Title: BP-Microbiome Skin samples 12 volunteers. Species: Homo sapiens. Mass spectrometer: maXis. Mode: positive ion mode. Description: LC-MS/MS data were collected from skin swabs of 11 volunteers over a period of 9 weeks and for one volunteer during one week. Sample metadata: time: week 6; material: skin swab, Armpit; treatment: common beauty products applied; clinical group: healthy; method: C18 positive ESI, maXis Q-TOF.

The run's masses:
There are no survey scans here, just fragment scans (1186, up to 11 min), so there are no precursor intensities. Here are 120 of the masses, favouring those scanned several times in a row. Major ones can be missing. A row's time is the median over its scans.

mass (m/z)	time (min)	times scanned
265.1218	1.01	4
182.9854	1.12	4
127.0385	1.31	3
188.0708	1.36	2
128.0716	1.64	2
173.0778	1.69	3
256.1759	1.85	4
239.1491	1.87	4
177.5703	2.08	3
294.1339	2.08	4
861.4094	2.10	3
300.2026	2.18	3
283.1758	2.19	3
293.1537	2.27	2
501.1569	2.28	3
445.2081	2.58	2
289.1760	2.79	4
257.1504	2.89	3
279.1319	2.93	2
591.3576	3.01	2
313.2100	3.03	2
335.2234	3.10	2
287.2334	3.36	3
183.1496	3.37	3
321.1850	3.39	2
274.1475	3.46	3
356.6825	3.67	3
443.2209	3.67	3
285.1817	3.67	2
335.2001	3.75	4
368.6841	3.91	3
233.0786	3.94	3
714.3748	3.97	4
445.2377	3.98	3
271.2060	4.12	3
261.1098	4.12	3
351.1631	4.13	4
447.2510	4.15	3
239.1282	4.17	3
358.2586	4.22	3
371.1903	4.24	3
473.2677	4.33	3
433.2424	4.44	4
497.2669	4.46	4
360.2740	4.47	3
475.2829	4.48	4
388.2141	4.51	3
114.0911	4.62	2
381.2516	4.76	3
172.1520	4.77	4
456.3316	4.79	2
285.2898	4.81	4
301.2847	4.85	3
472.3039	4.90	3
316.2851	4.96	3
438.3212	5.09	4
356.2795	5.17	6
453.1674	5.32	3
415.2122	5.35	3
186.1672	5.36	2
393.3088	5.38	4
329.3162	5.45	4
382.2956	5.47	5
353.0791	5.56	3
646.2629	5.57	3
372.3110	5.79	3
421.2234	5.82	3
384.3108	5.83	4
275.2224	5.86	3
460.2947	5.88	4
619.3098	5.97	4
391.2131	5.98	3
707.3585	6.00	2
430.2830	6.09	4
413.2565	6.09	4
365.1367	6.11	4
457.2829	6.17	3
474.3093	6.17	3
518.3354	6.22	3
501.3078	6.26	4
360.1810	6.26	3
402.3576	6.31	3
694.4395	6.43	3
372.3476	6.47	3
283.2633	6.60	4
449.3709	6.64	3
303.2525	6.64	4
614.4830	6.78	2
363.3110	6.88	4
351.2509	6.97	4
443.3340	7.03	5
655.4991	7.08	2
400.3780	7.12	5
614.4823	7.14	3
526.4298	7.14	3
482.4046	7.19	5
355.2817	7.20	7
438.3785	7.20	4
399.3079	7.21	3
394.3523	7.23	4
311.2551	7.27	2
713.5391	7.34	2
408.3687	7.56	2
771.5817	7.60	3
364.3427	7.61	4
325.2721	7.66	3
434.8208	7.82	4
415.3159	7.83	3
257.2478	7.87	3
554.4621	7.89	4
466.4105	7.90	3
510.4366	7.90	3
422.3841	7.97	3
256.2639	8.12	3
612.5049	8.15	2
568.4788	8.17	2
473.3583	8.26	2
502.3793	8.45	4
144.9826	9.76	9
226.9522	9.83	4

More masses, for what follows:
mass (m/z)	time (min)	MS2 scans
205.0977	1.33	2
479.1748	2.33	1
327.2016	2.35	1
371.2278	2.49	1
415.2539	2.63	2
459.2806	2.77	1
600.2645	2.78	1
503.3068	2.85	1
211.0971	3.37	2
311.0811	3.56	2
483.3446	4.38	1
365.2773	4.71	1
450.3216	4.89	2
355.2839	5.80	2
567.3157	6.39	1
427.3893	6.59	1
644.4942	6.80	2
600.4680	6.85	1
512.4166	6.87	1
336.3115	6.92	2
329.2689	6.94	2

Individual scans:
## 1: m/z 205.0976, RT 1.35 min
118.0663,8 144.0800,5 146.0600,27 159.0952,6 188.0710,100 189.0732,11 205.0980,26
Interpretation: Likely Tryptophan, NC(Cc1c[nH]c2ccccc12)C(=O)O (C11H12N2O2, [M+H]+). Class: Indoles and derivatives.
Ranked candidates for C11H12N2O2 [M+H]+: Tryptophan, NC(Cc1c[nH]c2ccccc12)C(=O)O 0.82; not listed 0.18
Peak assignments: 118.0663 C8H8N+ (*c1c[nH]c2ccccc12); 144.0800 C10H10N+ (loss of CH3NO2); 146.0600 C9H8NO+ (loss of C2H5NO); 188.0710 C11H10NO2+ (loss of NH3); 205.0980 C11H13N2O2+ (precursor)

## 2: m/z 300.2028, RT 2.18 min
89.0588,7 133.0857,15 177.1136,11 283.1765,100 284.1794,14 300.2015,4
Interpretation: Hexaethylene glycol, OCCOCCOCCOCCOCCOCCO; C12H26O7, [M+NH4]+. No standard was run. Class: Organooxygen compounds.
Ranked candidates for C12H26O7 [M+NH4]+: Hexaethylene glycol, OCCOCCOCCOCCOCCOCCO 0.96; not listed 0.04
Peak assignments: 89.0588 C4H9O2+ (*CCOCCO); 133.0857 C6H13O3+ (*CCOCCOCCO); 283.1765 C12H27O7+ (loss of NH3); 300.2015 C12H30NO7+ (precursor)

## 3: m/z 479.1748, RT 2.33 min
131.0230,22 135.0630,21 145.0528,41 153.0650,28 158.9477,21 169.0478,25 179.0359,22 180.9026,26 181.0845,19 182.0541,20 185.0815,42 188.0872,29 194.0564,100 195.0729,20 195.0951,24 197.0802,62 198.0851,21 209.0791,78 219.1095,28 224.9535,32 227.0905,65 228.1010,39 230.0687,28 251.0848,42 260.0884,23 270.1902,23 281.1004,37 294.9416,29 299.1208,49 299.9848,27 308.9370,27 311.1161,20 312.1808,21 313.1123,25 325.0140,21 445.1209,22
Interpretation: Tentatively Kelampayoside A, COc1cc(OC2OC(COC3OCC(O)(CO)C3O)C(O)C(O)C2O)cc(OC)c1OC or a related isomer (C20H30O13, [M+H]+).

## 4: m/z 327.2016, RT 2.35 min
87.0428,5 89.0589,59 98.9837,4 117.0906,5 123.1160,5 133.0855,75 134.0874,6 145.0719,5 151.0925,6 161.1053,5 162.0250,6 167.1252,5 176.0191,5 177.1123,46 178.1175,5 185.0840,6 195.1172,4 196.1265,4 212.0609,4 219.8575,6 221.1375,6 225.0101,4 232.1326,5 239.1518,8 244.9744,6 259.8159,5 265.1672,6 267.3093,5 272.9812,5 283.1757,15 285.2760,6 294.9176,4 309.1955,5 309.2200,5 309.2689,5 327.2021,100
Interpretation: heptaethylene glycol, OCCOCCOCCOCCOCCOCCOCCO; C14H30O8, [M+H]+. No standard was run. Class: Organooxygen compounds. A better scan would help confirm this.
Ranked candidates for C14H30O8 [M+H]+: heptaethylene glycol, OCCOCCOCCOCCOCCOCCOCCO 0.93; not listed 0.07
Peak assignments: 87.0428 C4H7O2+; 89.0589 C4H9O2+ (*CCOCCO); 117.0906 C6H13O2+; 123.1160 C9H15+; 133.0855 C6H13O3+ (*CCOCCOCCO); 177.1123 C8H17O4+ (*CCOCCOCCOCCO); 221.1375 C10H21O5+ (*CCOCCOCCOCCOCCO); 283.1757 C12H27O7+ (loss of C2H4O); 327.2021 C14H31O8+ (precursor)

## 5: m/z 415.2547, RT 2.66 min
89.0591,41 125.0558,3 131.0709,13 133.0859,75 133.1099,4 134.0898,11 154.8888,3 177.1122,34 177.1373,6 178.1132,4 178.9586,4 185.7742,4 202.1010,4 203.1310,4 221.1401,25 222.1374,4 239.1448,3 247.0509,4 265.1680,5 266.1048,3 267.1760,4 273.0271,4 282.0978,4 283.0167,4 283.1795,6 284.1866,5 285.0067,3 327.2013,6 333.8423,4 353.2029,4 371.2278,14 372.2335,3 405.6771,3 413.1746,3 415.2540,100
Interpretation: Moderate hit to Nonaethylene glycol, C(COCCOCCOCCOCCOCCOCCO)OCCOCCO; C18H38O10 as [M+H]+. The formula is firmer than the structure. (Organic oxygen compounds > Organooxygen compounds).
Peak assignments: 89.0591 C4H9O2+; 131.0709 C6H11O3+; 133.0859 C6H13O3+; 177.1122 C8H17O4+; 221.1401 C10H21O5+ (loss of C8H18O5); 327.2013 C14H31O8+ (loss of C4H8O2); 371.2278 C16H35O9+ (loss of C2H4O); 415.2540 C18H39O10+ (precursor)

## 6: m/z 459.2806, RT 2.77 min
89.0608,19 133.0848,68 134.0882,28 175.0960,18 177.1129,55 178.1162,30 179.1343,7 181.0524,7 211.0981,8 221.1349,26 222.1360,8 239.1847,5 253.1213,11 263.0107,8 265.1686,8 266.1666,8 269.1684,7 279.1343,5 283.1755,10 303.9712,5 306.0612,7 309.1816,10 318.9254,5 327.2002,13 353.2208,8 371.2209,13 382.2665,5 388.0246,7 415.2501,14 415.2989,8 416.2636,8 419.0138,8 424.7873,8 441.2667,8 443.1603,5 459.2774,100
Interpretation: Likely decaethylene glycol, OCCOCCOCCOCCOCCOCCOCCOCCOCCOCCO (C20H42O11, [M+H]+).

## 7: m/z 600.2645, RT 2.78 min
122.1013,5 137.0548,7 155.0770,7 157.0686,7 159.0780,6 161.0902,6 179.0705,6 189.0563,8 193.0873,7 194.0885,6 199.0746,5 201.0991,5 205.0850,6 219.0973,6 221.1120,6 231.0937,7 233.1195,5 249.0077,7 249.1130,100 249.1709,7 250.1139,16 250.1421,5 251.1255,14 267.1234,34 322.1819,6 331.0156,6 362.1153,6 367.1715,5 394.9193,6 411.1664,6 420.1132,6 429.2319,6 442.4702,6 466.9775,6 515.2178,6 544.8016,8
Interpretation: Likely Lyoniresinol 9'-glucoside, COc1cc(C2c3c(cc(OC)c(O)c3OC)CC(CO)C2COC2OC(CO)C(O)C(O)C2O)cc(OC)c1O or a close isomer (C28H38O13, [M+NH4]+). Class: Lignan glycosides.
Ranked candidates for C28H38O13 [M+NH4]+: Lyoniresinol 9'-glucoside, COc1cc(C2c3c(cc(OC)c(O)c3OC)CC(CO)C2COC2OC(CO)C(O)C(O)C2O)cc(OC)c1O 0.32; Lyoniresinol 9-glucoside, COc1cc(C2c3c(cc(OC)c(O)c3OC)CC(COC3OC(CO)C(O)C(O)C3O)C2CO)cc(OC)c1O 0.23; COc1cc(C2c3c(cc(OC)c(OC)c3O)CC(COC3OC(CO)C(O)C(O)C3O)C2CO)cc(O)c1OC 0.14; COc1cc(C2c3c(cc(OC)c(OC)c3O)CC(CO)C2COC2OC(CO)C(O)C(O)C2O)cc(OC)c1O 0.11; COc1cc(C2c3cc(OC)c(OC)c(O)c3CC(CO)C2CO)cc(OC)c1OC1OC(CO)C(O)C(O)C1O 0.03; not listed 0.17
Peak assignments: 179.0705 C10H11O3+; 193.0873 C11H13O3+; 199.0746 C13H11O2+; 205.0850 C12H13O3+; 249.1130 C14H17O4+; 249.1709 C12H25O5+; 250.1421 C14H20NO3+; 251.1255 C14H19O4+; 267.1234 C14H19O5+; 322.1819 C21H24NO2+; 367.1715 C19H27O7+; 411.1664 C20H27O9+ (loss of C8H15NO4); 420.1132 C16H22NO12+ (loss of C12H20O); 429.2319 C18H37O11+ (loss of C10H5NO2)

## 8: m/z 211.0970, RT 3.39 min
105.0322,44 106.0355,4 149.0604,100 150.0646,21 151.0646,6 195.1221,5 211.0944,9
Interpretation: Likely 2-(2-Hydroxyethoxy)ethyl benzoate, O=C(OCCOCCO)c1ccccc1 (C11H14O4, [M+H]+). Class: Benzene and substituted derivatives. A better scan would help confirm this.
Ranked candidates for C11H14O4 [M+H]+: 2-(2-Hydroxyethoxy)ethyl benzoate, O=C(OCCOCCO)c1ccccc1 0.77; not listed 0.23
Peak assignments: 105.0322 C7H5O+ benzoyl; 149.0604 C9H9O2+ (*CCOC(=O)c1ccccc1); 211.0944 C11H15O4+ (precursor)

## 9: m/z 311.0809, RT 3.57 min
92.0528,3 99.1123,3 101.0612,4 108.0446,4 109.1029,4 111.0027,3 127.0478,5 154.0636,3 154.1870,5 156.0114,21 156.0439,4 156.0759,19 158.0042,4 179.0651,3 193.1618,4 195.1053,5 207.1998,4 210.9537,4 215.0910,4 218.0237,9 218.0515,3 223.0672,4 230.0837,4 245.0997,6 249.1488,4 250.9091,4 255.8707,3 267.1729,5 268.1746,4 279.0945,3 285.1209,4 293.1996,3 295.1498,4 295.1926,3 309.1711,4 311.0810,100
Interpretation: [M+H]+ of C12H14N4O4S; best candidate, uncertain: Sulfadimethoxine, COc1cc(NS(=O)(=O)c2ccc(N)cc2)nc(OC)n1.

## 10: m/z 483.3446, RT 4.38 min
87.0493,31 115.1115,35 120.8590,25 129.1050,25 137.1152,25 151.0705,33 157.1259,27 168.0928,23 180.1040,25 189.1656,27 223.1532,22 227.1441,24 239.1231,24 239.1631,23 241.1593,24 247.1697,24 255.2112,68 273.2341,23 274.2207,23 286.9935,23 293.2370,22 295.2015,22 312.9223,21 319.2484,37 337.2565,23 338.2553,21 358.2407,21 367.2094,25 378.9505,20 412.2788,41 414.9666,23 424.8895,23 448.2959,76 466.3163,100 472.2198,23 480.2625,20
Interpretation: Tentatively glycocholic acid, CC(CCC(=O)NCC(=O)O)C1CCC2C3C(O)CC4CC(O)CCC4(C)C3CC(O)C12C or a related isomer (C26H43NO6, [M+NH4]+). A better scan would help confirm this.
Peak assignments: 115.1115 C7H15O+; 151.0705 C4H11N2O4+; 223.1532 C10H23O5+; 227.1441 C16H19O+; 239.1231 C8H19N2O6+; 239.1631 C14H23O3+; 241.1593 C17H21O+; 247.1697 C16H23O2+; 255.2112 C19H27+; 273.2341 C18H29N2+; 295.2015 C16H27N2O3+ (loss of C10H20O3); 319.2484 C17H35O5+ (loss of C9H12N2O); 337.2565 C17H37O6+ (loss of C9H10N2); 338.2553 C16H36NO6+ (loss of C10H11N); 367.2094 C20H31O6+ (loss of C6H16N2); 466.3163 C26H44NO6+ (loss of NH3)

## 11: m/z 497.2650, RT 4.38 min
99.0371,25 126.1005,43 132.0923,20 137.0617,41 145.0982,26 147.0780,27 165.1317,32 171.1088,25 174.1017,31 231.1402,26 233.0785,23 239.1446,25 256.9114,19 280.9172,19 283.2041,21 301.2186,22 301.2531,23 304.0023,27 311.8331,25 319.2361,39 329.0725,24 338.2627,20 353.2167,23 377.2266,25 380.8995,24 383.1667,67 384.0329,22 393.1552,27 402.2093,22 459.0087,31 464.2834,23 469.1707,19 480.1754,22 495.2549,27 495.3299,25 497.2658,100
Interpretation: Tentatively LTD4, CCCCCC=CCC=CC=CC=CC(SCC(N)C(=O)NCC(=O)O)C(O)CCCC(=O)O or a related isomer (C25H40N2O6S, [M+H]+). A better scan would help confirm this.
Peak assignments: 137.0617 C5H13O2S+; 145.0982 C6H13N2O2+; 231.1402 C12H23O2S+; 283.2041 C20H27O+; 319.2361 C19H31N2O2+ (loss of C6H10O4S); 377.2266 C21H33N2O2S+ (loss of C4H8O4); 402.2093 C23H32NO3S+; 497.2658 C25H41N2O6S+ (precursor)

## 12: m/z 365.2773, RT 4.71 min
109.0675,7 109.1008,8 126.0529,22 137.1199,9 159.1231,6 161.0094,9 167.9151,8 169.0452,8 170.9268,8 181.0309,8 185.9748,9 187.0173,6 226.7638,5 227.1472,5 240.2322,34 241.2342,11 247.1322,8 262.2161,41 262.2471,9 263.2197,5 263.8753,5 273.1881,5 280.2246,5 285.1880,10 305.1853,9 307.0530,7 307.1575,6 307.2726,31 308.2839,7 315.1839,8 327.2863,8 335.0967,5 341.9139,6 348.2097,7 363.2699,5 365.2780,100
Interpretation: [M+Na]+ of C19H38N2O3: Lauramidopropyl betaine, CCCCCCCCCCCC(=O)NCCC[N+](C)(C)CC(=O)[O-], or an isomer much like it.

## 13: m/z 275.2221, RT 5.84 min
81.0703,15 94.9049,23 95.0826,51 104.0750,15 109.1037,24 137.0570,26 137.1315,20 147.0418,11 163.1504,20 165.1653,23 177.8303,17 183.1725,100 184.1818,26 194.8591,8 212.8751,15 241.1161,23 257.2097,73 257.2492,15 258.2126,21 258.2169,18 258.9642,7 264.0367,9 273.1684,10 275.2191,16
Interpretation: Lipid MG 12:0 (C15H30O4, [M+H]+); chains and positions are not fixed.

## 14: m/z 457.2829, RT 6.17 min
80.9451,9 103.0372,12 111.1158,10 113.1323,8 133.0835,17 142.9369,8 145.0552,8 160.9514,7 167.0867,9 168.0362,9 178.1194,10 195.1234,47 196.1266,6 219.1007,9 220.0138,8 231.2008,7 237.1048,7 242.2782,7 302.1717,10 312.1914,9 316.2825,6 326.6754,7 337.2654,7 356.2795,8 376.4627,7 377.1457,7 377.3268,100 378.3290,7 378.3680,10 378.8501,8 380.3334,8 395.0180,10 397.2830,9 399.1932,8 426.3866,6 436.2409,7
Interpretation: Tentatively CCCCCCCCCCCCCOCCOCCOCCOCCOS(=O)(=O)O or a related isomer (C21H44O8S, [M+H]+). Class: Organic sulfuric acids and derivatives. A better scan would help confirm this.
Peak assignments: 111.1158 C8H15+; 113.1323 C8H17+; 167.0867 C13H11+; 195.1234 C8H19O5+; 219.1007 C13H15O3+; 377.3268 C21H45O5+ (loss of SO3)

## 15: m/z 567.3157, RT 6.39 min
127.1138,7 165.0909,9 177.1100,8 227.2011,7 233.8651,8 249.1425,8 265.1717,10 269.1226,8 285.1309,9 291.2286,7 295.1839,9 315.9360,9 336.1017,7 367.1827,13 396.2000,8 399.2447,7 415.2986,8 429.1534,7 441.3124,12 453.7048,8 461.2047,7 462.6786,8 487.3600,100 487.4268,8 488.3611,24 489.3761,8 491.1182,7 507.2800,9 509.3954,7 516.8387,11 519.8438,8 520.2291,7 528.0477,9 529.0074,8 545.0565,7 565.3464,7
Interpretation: Tentatively CCCCCCCCCCCCCOCCOCCOCCOCCOCCOCCOS(=O)(=O)O or a related isomer (C25H52O10S, [M+Na]+). A better scan would help confirm this.
Peak assignments: 165.0909 C10H13O2+; 227.2011 C14H27O2+; 487.3600 C25H52NaO7+ (loss of SO3)

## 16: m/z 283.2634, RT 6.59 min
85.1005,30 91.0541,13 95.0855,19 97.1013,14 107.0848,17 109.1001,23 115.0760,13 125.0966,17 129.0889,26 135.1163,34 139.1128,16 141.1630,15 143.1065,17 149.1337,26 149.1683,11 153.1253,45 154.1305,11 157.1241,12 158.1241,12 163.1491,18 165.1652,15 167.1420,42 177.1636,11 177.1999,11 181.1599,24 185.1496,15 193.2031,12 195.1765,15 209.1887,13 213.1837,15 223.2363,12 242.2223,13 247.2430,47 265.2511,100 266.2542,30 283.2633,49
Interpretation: Lipid FA 18:1 (C18H34O2, [M+H]+); chains and positions are not fixed.
Peak assignments: 85.1005 C6H13+ (loss of C12H22O2); 91.0541 C7H7+; 95.0855 C7H11+ (loss of C11H24O2); 97.1013 C7H13+ (loss of C11H22O2); 107.0848 C8H11+; 109.1001 C8H13+ (loss of C10H22O2); 115.0760 C6H11O2+ (loss of C12H24); 125.0966 C8H13O+ (loss of C10H22O); 135.1163 C10H15+; 139.1128 C9H15O+ (loss of C9H20O); 141.1630 C10H21+ (loss of C8H14O2); 143.1065 C8H15O2+ (loss of C10H20); 149.1337 C11H17+; 167.1420 C11H19O+ (loss of C7H16O); 181.1599 C12H21O+ (loss of C6H14O); 209.1887 C14H25O+ (loss of C4H10O); 213.1837 C13H25O2+ (loss of C5H10); 247.2430 C18H31+ (loss of 2 H2O); 265.2511 C18H33O+ (loss of H2O); 283.2633 C18H35O2+ (precursor)

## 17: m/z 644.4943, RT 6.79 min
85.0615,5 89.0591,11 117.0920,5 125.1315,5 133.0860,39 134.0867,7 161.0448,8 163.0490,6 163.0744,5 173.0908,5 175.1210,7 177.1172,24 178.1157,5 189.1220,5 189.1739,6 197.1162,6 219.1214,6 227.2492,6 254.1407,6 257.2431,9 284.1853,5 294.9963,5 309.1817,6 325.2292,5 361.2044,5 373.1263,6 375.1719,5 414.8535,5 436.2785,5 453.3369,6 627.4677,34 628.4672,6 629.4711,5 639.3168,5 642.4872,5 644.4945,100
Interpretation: Likely CCCCCCCCCCCCOCCOCCOCCOCCOCCOCCOCCOCCOCCOCCO or a close isomer (C32H66O11, [M+NH4]+).
Peak assignments: 89.0591 C4H9O2+; 117.0920 C6H13O2+; 125.1315 C9H17+; 133.0860 C6H13O3+; 161.0448 C6H9O5+; 163.0744 C10H11O2+; 197.1162 C11H17O3+; 219.1214 C10H19O5+; 254.1407 C13H20NO4+; 284.1853 C15H26NO4+; 309.1817 C21H25O2+; 627.4677 C32H67O11+ (loss of NH3); 628.4672 C31H66NO11+ (loss of CH4)

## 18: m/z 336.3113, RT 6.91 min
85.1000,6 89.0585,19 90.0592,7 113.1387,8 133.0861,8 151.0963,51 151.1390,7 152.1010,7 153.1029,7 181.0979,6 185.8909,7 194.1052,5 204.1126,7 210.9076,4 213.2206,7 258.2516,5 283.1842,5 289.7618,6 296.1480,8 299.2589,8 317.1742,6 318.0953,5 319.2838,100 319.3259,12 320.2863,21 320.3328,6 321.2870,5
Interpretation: Tentatively Triethylene Glycol Monododecyl Ether, CCCCCCCCCCCCOCCOCCOCCO or a related isomer (C18H38O4, [M+NH4]+). A better scan would help confirm this.
Peak assignments: 85.1000 C6H13+; 151.0963 C6H15O4+ (loss of C12H27N); 319.2838 C18H39O4+ (loss of NH3)

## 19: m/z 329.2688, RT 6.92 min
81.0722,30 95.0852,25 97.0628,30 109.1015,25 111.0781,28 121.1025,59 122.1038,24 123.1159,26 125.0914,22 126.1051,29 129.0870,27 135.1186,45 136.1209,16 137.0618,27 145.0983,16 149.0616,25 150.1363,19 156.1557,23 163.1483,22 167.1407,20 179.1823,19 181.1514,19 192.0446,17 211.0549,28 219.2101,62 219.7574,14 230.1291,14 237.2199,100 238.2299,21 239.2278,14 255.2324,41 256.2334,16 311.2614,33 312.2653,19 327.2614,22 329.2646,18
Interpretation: Tentatively the lipid MG 16:1 (C19H36O4, [M+H]+).

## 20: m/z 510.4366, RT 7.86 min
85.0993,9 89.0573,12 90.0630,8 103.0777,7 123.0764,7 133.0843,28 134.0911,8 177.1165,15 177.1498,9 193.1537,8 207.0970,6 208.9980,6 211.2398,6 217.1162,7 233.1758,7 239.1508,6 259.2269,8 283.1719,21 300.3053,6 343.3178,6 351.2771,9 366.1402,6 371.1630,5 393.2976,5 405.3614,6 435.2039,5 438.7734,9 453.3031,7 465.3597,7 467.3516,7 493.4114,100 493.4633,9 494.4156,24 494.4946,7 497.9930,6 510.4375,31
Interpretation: Tentatively CCCCCCCCCCCCCCCOCCOCCOCCOCCOCCOCCO or a related isomer (C27H56O7, [M+NH4]+). Class: Organooxygen compounds. A better scan would help confirm this.
Peak assignments: 177.1498 C9H21O3+; 233.1758 C12H25O4+; 259.2269 C15H31O3+; 493.4114 C27H57O7+ (loss of NH3); 510.4375 C27H60NO7+ (precursor)

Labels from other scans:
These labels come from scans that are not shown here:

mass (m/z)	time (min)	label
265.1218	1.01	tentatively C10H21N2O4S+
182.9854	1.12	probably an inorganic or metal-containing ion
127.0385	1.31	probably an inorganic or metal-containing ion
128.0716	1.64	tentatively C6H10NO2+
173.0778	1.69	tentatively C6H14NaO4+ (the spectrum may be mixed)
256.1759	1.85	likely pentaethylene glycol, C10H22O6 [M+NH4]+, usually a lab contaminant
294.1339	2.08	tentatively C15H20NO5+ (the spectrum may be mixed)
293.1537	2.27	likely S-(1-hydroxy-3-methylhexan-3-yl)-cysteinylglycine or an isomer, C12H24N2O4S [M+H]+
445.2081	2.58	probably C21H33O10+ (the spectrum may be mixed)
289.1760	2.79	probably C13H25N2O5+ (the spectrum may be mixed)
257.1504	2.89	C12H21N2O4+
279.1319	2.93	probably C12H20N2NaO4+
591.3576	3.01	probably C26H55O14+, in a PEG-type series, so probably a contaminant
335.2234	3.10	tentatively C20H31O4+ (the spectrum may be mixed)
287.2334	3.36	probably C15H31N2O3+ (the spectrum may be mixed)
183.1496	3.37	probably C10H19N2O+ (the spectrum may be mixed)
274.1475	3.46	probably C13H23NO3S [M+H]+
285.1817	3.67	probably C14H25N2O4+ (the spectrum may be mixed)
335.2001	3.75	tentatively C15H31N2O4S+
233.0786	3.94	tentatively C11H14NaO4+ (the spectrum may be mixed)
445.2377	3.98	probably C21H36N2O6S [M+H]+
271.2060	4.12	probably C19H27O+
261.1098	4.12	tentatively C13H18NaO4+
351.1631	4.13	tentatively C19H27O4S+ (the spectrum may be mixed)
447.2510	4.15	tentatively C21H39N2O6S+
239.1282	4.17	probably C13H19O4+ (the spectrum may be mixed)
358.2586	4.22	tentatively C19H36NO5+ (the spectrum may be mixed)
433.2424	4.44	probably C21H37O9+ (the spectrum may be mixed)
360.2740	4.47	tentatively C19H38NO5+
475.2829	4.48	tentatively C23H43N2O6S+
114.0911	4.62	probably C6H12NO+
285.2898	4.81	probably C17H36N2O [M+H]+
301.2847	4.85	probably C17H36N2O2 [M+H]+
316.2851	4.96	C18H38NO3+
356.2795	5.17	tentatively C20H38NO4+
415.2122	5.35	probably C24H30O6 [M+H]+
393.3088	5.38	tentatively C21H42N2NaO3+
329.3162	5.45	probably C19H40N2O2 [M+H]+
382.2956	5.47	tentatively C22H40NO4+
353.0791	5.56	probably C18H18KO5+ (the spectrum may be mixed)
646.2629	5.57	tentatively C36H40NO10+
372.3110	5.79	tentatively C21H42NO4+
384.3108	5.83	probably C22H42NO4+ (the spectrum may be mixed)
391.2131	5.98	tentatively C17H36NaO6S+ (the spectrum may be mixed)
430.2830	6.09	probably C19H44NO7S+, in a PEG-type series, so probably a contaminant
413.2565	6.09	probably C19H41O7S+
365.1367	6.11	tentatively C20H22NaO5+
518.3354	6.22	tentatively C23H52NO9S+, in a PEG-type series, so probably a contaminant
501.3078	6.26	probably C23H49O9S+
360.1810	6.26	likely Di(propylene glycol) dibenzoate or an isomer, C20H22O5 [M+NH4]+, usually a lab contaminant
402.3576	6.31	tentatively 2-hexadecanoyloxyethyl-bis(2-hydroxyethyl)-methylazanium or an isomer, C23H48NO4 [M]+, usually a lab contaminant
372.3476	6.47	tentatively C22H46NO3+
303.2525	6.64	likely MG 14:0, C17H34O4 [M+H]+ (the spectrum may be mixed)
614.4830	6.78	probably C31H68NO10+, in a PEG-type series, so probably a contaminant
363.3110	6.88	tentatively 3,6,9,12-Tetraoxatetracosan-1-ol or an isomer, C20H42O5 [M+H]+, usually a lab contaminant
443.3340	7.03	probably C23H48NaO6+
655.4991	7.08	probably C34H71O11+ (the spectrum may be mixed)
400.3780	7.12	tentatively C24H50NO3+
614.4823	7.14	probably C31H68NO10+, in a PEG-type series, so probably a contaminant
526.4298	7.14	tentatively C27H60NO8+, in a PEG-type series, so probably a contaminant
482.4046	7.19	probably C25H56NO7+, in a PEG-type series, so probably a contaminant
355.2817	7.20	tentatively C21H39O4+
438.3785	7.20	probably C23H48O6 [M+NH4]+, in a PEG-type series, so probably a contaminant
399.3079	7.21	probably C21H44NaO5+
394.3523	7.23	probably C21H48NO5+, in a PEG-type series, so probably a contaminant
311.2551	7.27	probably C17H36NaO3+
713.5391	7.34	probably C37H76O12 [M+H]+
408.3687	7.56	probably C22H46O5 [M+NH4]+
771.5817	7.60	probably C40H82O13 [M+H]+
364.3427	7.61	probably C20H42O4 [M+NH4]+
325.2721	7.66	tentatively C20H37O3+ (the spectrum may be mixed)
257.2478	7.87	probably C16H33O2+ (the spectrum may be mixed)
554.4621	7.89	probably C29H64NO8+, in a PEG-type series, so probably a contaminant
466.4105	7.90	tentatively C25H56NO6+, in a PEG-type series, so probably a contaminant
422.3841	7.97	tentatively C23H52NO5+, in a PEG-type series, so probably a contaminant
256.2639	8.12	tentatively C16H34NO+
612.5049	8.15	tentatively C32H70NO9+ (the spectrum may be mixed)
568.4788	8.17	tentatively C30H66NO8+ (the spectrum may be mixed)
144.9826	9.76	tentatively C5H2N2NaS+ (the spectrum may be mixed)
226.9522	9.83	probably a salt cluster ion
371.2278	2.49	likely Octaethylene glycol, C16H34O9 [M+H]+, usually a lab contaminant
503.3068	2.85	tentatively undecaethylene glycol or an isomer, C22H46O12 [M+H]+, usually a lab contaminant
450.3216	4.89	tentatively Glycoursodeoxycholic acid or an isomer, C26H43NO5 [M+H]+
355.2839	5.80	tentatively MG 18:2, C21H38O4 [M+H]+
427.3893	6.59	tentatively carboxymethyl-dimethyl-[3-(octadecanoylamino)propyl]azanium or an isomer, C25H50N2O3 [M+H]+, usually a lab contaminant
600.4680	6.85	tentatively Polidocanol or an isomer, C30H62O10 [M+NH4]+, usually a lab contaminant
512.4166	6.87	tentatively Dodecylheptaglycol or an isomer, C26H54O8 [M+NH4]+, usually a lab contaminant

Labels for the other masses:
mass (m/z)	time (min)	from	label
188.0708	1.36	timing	probably [M+H-NH3]+ of the molecule that gives 205.0977 (likely Tryptophan)
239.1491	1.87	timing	probably [M+H]+ of the molecule that gives 256.1759 (likely pentaethylene glycol), usually a lab contaminant
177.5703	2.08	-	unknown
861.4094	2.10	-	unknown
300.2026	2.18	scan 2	Hexaethylene glycol, C12H26O7 [M+NH4]+, usually a lab contaminant
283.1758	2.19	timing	probably [M+H]+ of the molecule that gives 300.2026 (Hexaethylene glycol), usually a lab contaminant
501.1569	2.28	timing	probably [M+Na]+ of the molecule that gives 479.1748 (tentatively Kelampayoside A or an isomer)
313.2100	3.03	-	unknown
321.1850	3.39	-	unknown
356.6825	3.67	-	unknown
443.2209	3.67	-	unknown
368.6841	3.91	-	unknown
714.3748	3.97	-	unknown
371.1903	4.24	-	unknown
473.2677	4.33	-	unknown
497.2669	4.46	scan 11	tentatively LTD4 or an isomer, C25H40N2O6S [M+H]+
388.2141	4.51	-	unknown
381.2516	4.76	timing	probably [M+K]+ of the molecule that gives 365.2773 (likely Lauramidopropyl betaine or an isomer), usually a lab contaminant
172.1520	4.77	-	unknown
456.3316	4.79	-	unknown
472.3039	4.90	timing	probably [M+Na]+ of the molecule that gives 450.3216 (tentatively Glycoursodeoxycholic acid or an isomer)
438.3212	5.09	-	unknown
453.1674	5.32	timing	probably [M+K]+ of the molecule that gives 415.2122 (C24H30O6)
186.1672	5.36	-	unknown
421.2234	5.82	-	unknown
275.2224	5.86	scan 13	likely MG 12:0, C15H30O4 [M+H]+
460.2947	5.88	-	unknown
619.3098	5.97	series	likely an ethoxylated polymer, one of a series 44.026 Da apart in neutral mass
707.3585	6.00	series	likely an ethoxylated polymer, one of a series 44.026 Da apart in neutral mass
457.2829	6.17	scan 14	tentatively CCCCCCCCCCCCCOCCOCCOCCOCCOS(=O)(=O)O or an isomer, C21H44O8S [M+H]+, usually a lab contaminant
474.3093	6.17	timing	probably [M+NH4]+ of the molecule that gives 457.2829 (tentatively CCCCCCCCCCCCCOCCOCCOCCOCCOS(=O)(=O)O or an isomer), usually a lab contaminant
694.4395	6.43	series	likely an ethoxylated polymer, one of a series 44.026 Da apart in neutral mass
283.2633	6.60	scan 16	FA 18:1, C18H34O2 [M+H]+
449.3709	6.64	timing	probably [M+Na]+ of the molecule that gives 427.3893 (C25H50N2O3), usually a lab contaminant
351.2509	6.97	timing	probably [M+Na]+ of the molecule that gives 329.2689 (tentatively MG 16:1)
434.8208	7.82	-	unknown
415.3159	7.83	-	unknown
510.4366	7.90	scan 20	tentatively CCCCCCCCCCCCCCCOCCOCCOCCOCCOCCOCCO or an isomer, C27H56O7 [M+NH4]+, usually a lab contaminant
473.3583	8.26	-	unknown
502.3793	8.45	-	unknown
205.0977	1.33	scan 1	likely Tryptophan, C11H12N2O2 [M+H]+
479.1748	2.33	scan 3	tentatively Kelampayoside A or an isomer, C20H30O13 [M+H]+
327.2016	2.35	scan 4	likely heptaethylene glycol, C14H30O8 [M+H]+, usually a lab contaminant
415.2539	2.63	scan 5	tentatively Nonaethylene glycol or an isomer, C18H38O10 [M+H]+, usually a lab contaminant
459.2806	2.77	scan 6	likely decaethylene glycol, C20H42O11 [M+H]+, usually a lab contaminant
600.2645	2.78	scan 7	likely Lyoniresinol 9'-glucoside or an isomer, C28H38O13 [M+NH4]+
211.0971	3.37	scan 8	likely 2-(2-Hydroxyethoxy)ethyl benzoate, C11H14O4 [M+H]+, usually a lab contaminant
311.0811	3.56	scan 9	tentatively Sulfadimethoxine, C12H14N4O4S [M+H]+, often an added standard
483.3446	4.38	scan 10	tentatively glycocholic acid or an isomer, C26H43NO6 [M+NH4]+
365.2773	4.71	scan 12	likely Lauramidopropyl betaine or an isomer, C19H38N2O3 [M+Na]+, usually a lab contaminant
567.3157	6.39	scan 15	tentatively CCCCCCCCCCCCCOCCOCCOCCOCCOCCOCCOS(=O)(=O)O or an isomer, C25H52O10S [M+Na]+, usually a lab contaminant
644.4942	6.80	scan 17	likely CCCCCCCCCCCCOCCOCCOCCOCCOCCOCCOCCOCCOCCOCCO or an isomer, C32H66O11 [M+NH4]+, usually a lab contaminant
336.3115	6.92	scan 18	tentatively Triethylene Glycol Monododecyl Ether or an isomer, C18H38O4 [M+NH4]+, usually a lab contaminant
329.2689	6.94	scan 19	tentatively MG 16:1, C19H36O4 [M+H]+

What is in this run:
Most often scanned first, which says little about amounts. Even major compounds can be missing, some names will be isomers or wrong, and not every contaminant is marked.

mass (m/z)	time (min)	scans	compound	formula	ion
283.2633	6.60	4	FA 18:1	C18H34O2	[M+H]+
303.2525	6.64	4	likely MG 14:0 (the spectrum may be mixed)	C17H34O4	[M+H]+
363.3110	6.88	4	tentatively 3,6,9,12-Tetraoxatetracosan-1-ol or an isomer, usually a lab contaminant	C20H42O5	[M+H]+
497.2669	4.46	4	tentatively LTD4 or an isomer	C25H40N2O6S	[M+H]+
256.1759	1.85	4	likely pentaethylene glycol, usually a lab contaminant	C10H22O6	[M+NH4]+
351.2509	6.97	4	tentatively MG 16:1	C19H36O4	probably [M+Na]+
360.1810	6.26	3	likely Di(propylene glycol) dibenzoate or an isomer, usually a lab contaminant	C20H22O5	[M+NH4]+
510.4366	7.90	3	tentatively CCCCCCCCCCCCCCCOCCOCCOCCOCCOCCOCCO or an isomer, usually a lab contaminant	C27H56O7	[M+NH4]+
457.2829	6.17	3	tentatively CCCCCCCCCCCCCOCCOCCOCCOCCOS(=O)(=O)O or an isomer, usually a lab contaminant	C21H44O8S	[M+H]+
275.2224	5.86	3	likely MG 12:0	C15H30O4	[M+H]+
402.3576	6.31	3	tentatively 2-hexadecanoyloxyethyl-bis(2-hydroxyethyl)-methylazanium or an isomer, usually a lab contaminant	C23H48NO4	[M]+
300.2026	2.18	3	Hexaethylene glycol, usually a lab contaminant	C12H26O7	[M+NH4]+
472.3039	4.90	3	tentatively Glycoursodeoxycholic acid or an isomer	C26H43NO5	probably [M+Na]+
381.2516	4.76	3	likely Lauramidopropyl betaine or an isomer, usually a lab contaminant	C19H38N2O3	probably [M+K]+
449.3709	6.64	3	tentatively carboxymethyl-dimethyl-[3-(octadecanoylamino)propyl]azanium or an isomer, usually a lab contaminant	C25H50N2O3	probably [M+Na]+
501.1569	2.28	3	tentatively Kelampayoside A or an isomer	C20H30O13	probably [M+Na]+
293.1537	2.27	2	likely S-(1-hydroxy-3-methylhexan-3-yl)-cysteinylglycine or an isomer	C12H24N2O4S	[M+H]+
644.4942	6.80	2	likely CCCCCCCCCCCCOCCOCCOCCOCCOCCOCCOCCOCCOCCOCCO or an isomer, usually a lab contaminant	C32H66O11	[M+NH4]+
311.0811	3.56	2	tentatively Sulfadimethoxine, often an added standard	C12H14N4O4S	[M+H]+
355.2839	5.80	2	tentatively MG 18:2	C21H38O4	[M+H]+
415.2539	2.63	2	tentatively Nonaethylene glycol or an isomer, usually a lab contaminant	C18H38O10	[M+H]+
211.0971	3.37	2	likely 2-(2-Hydroxyethoxy)ethyl benzoate, usually a lab contaminant	C11H14O4	[M+H]+
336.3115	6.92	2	tentatively Triethylene Glycol Monododecyl Ether or an isomer, usually a lab contaminant	C18H38O4	[M+NH4]+
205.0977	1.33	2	likely Tryptophan	C11H12N2O2	[M+H]+
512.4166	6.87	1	tentatively Dodecylheptaglycol or an isomer, usually a lab contaminant	C26H54O8	[M+NH4]+
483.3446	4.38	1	tentatively glycocholic acid or an isomer	C26H43NO6	[M+NH4]+
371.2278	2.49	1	likely Octaethylene glycol, usually a lab contaminant	C16H34O9	[M+H]+
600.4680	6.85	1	tentatively Polidocanol or an isomer, usually a lab contaminant	C30H62O10	[M+NH4]+
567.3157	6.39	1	tentatively CCCCCCCCCCCCCOCCOCCOCCOCCOCCOCCOS(=O)(=O)O or an isomer, usually a lab contaminant	C25H52O10S	[M+Na]+
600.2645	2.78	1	likely Lyoniresinol 9'-glucoside or an isomer	C28H38O13	[M+NH4]+
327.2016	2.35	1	likely heptaethylene glycol, usually a lab contaminant	C14H30O8	[M+H]+
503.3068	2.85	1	tentatively undecaethylene glycol or an isomer, usually a lab contaminant	C22H46O12	[M+H]+
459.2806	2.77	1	likely decaethylene glycol, usually a lab contaminant	C20H42O11	[M+H]+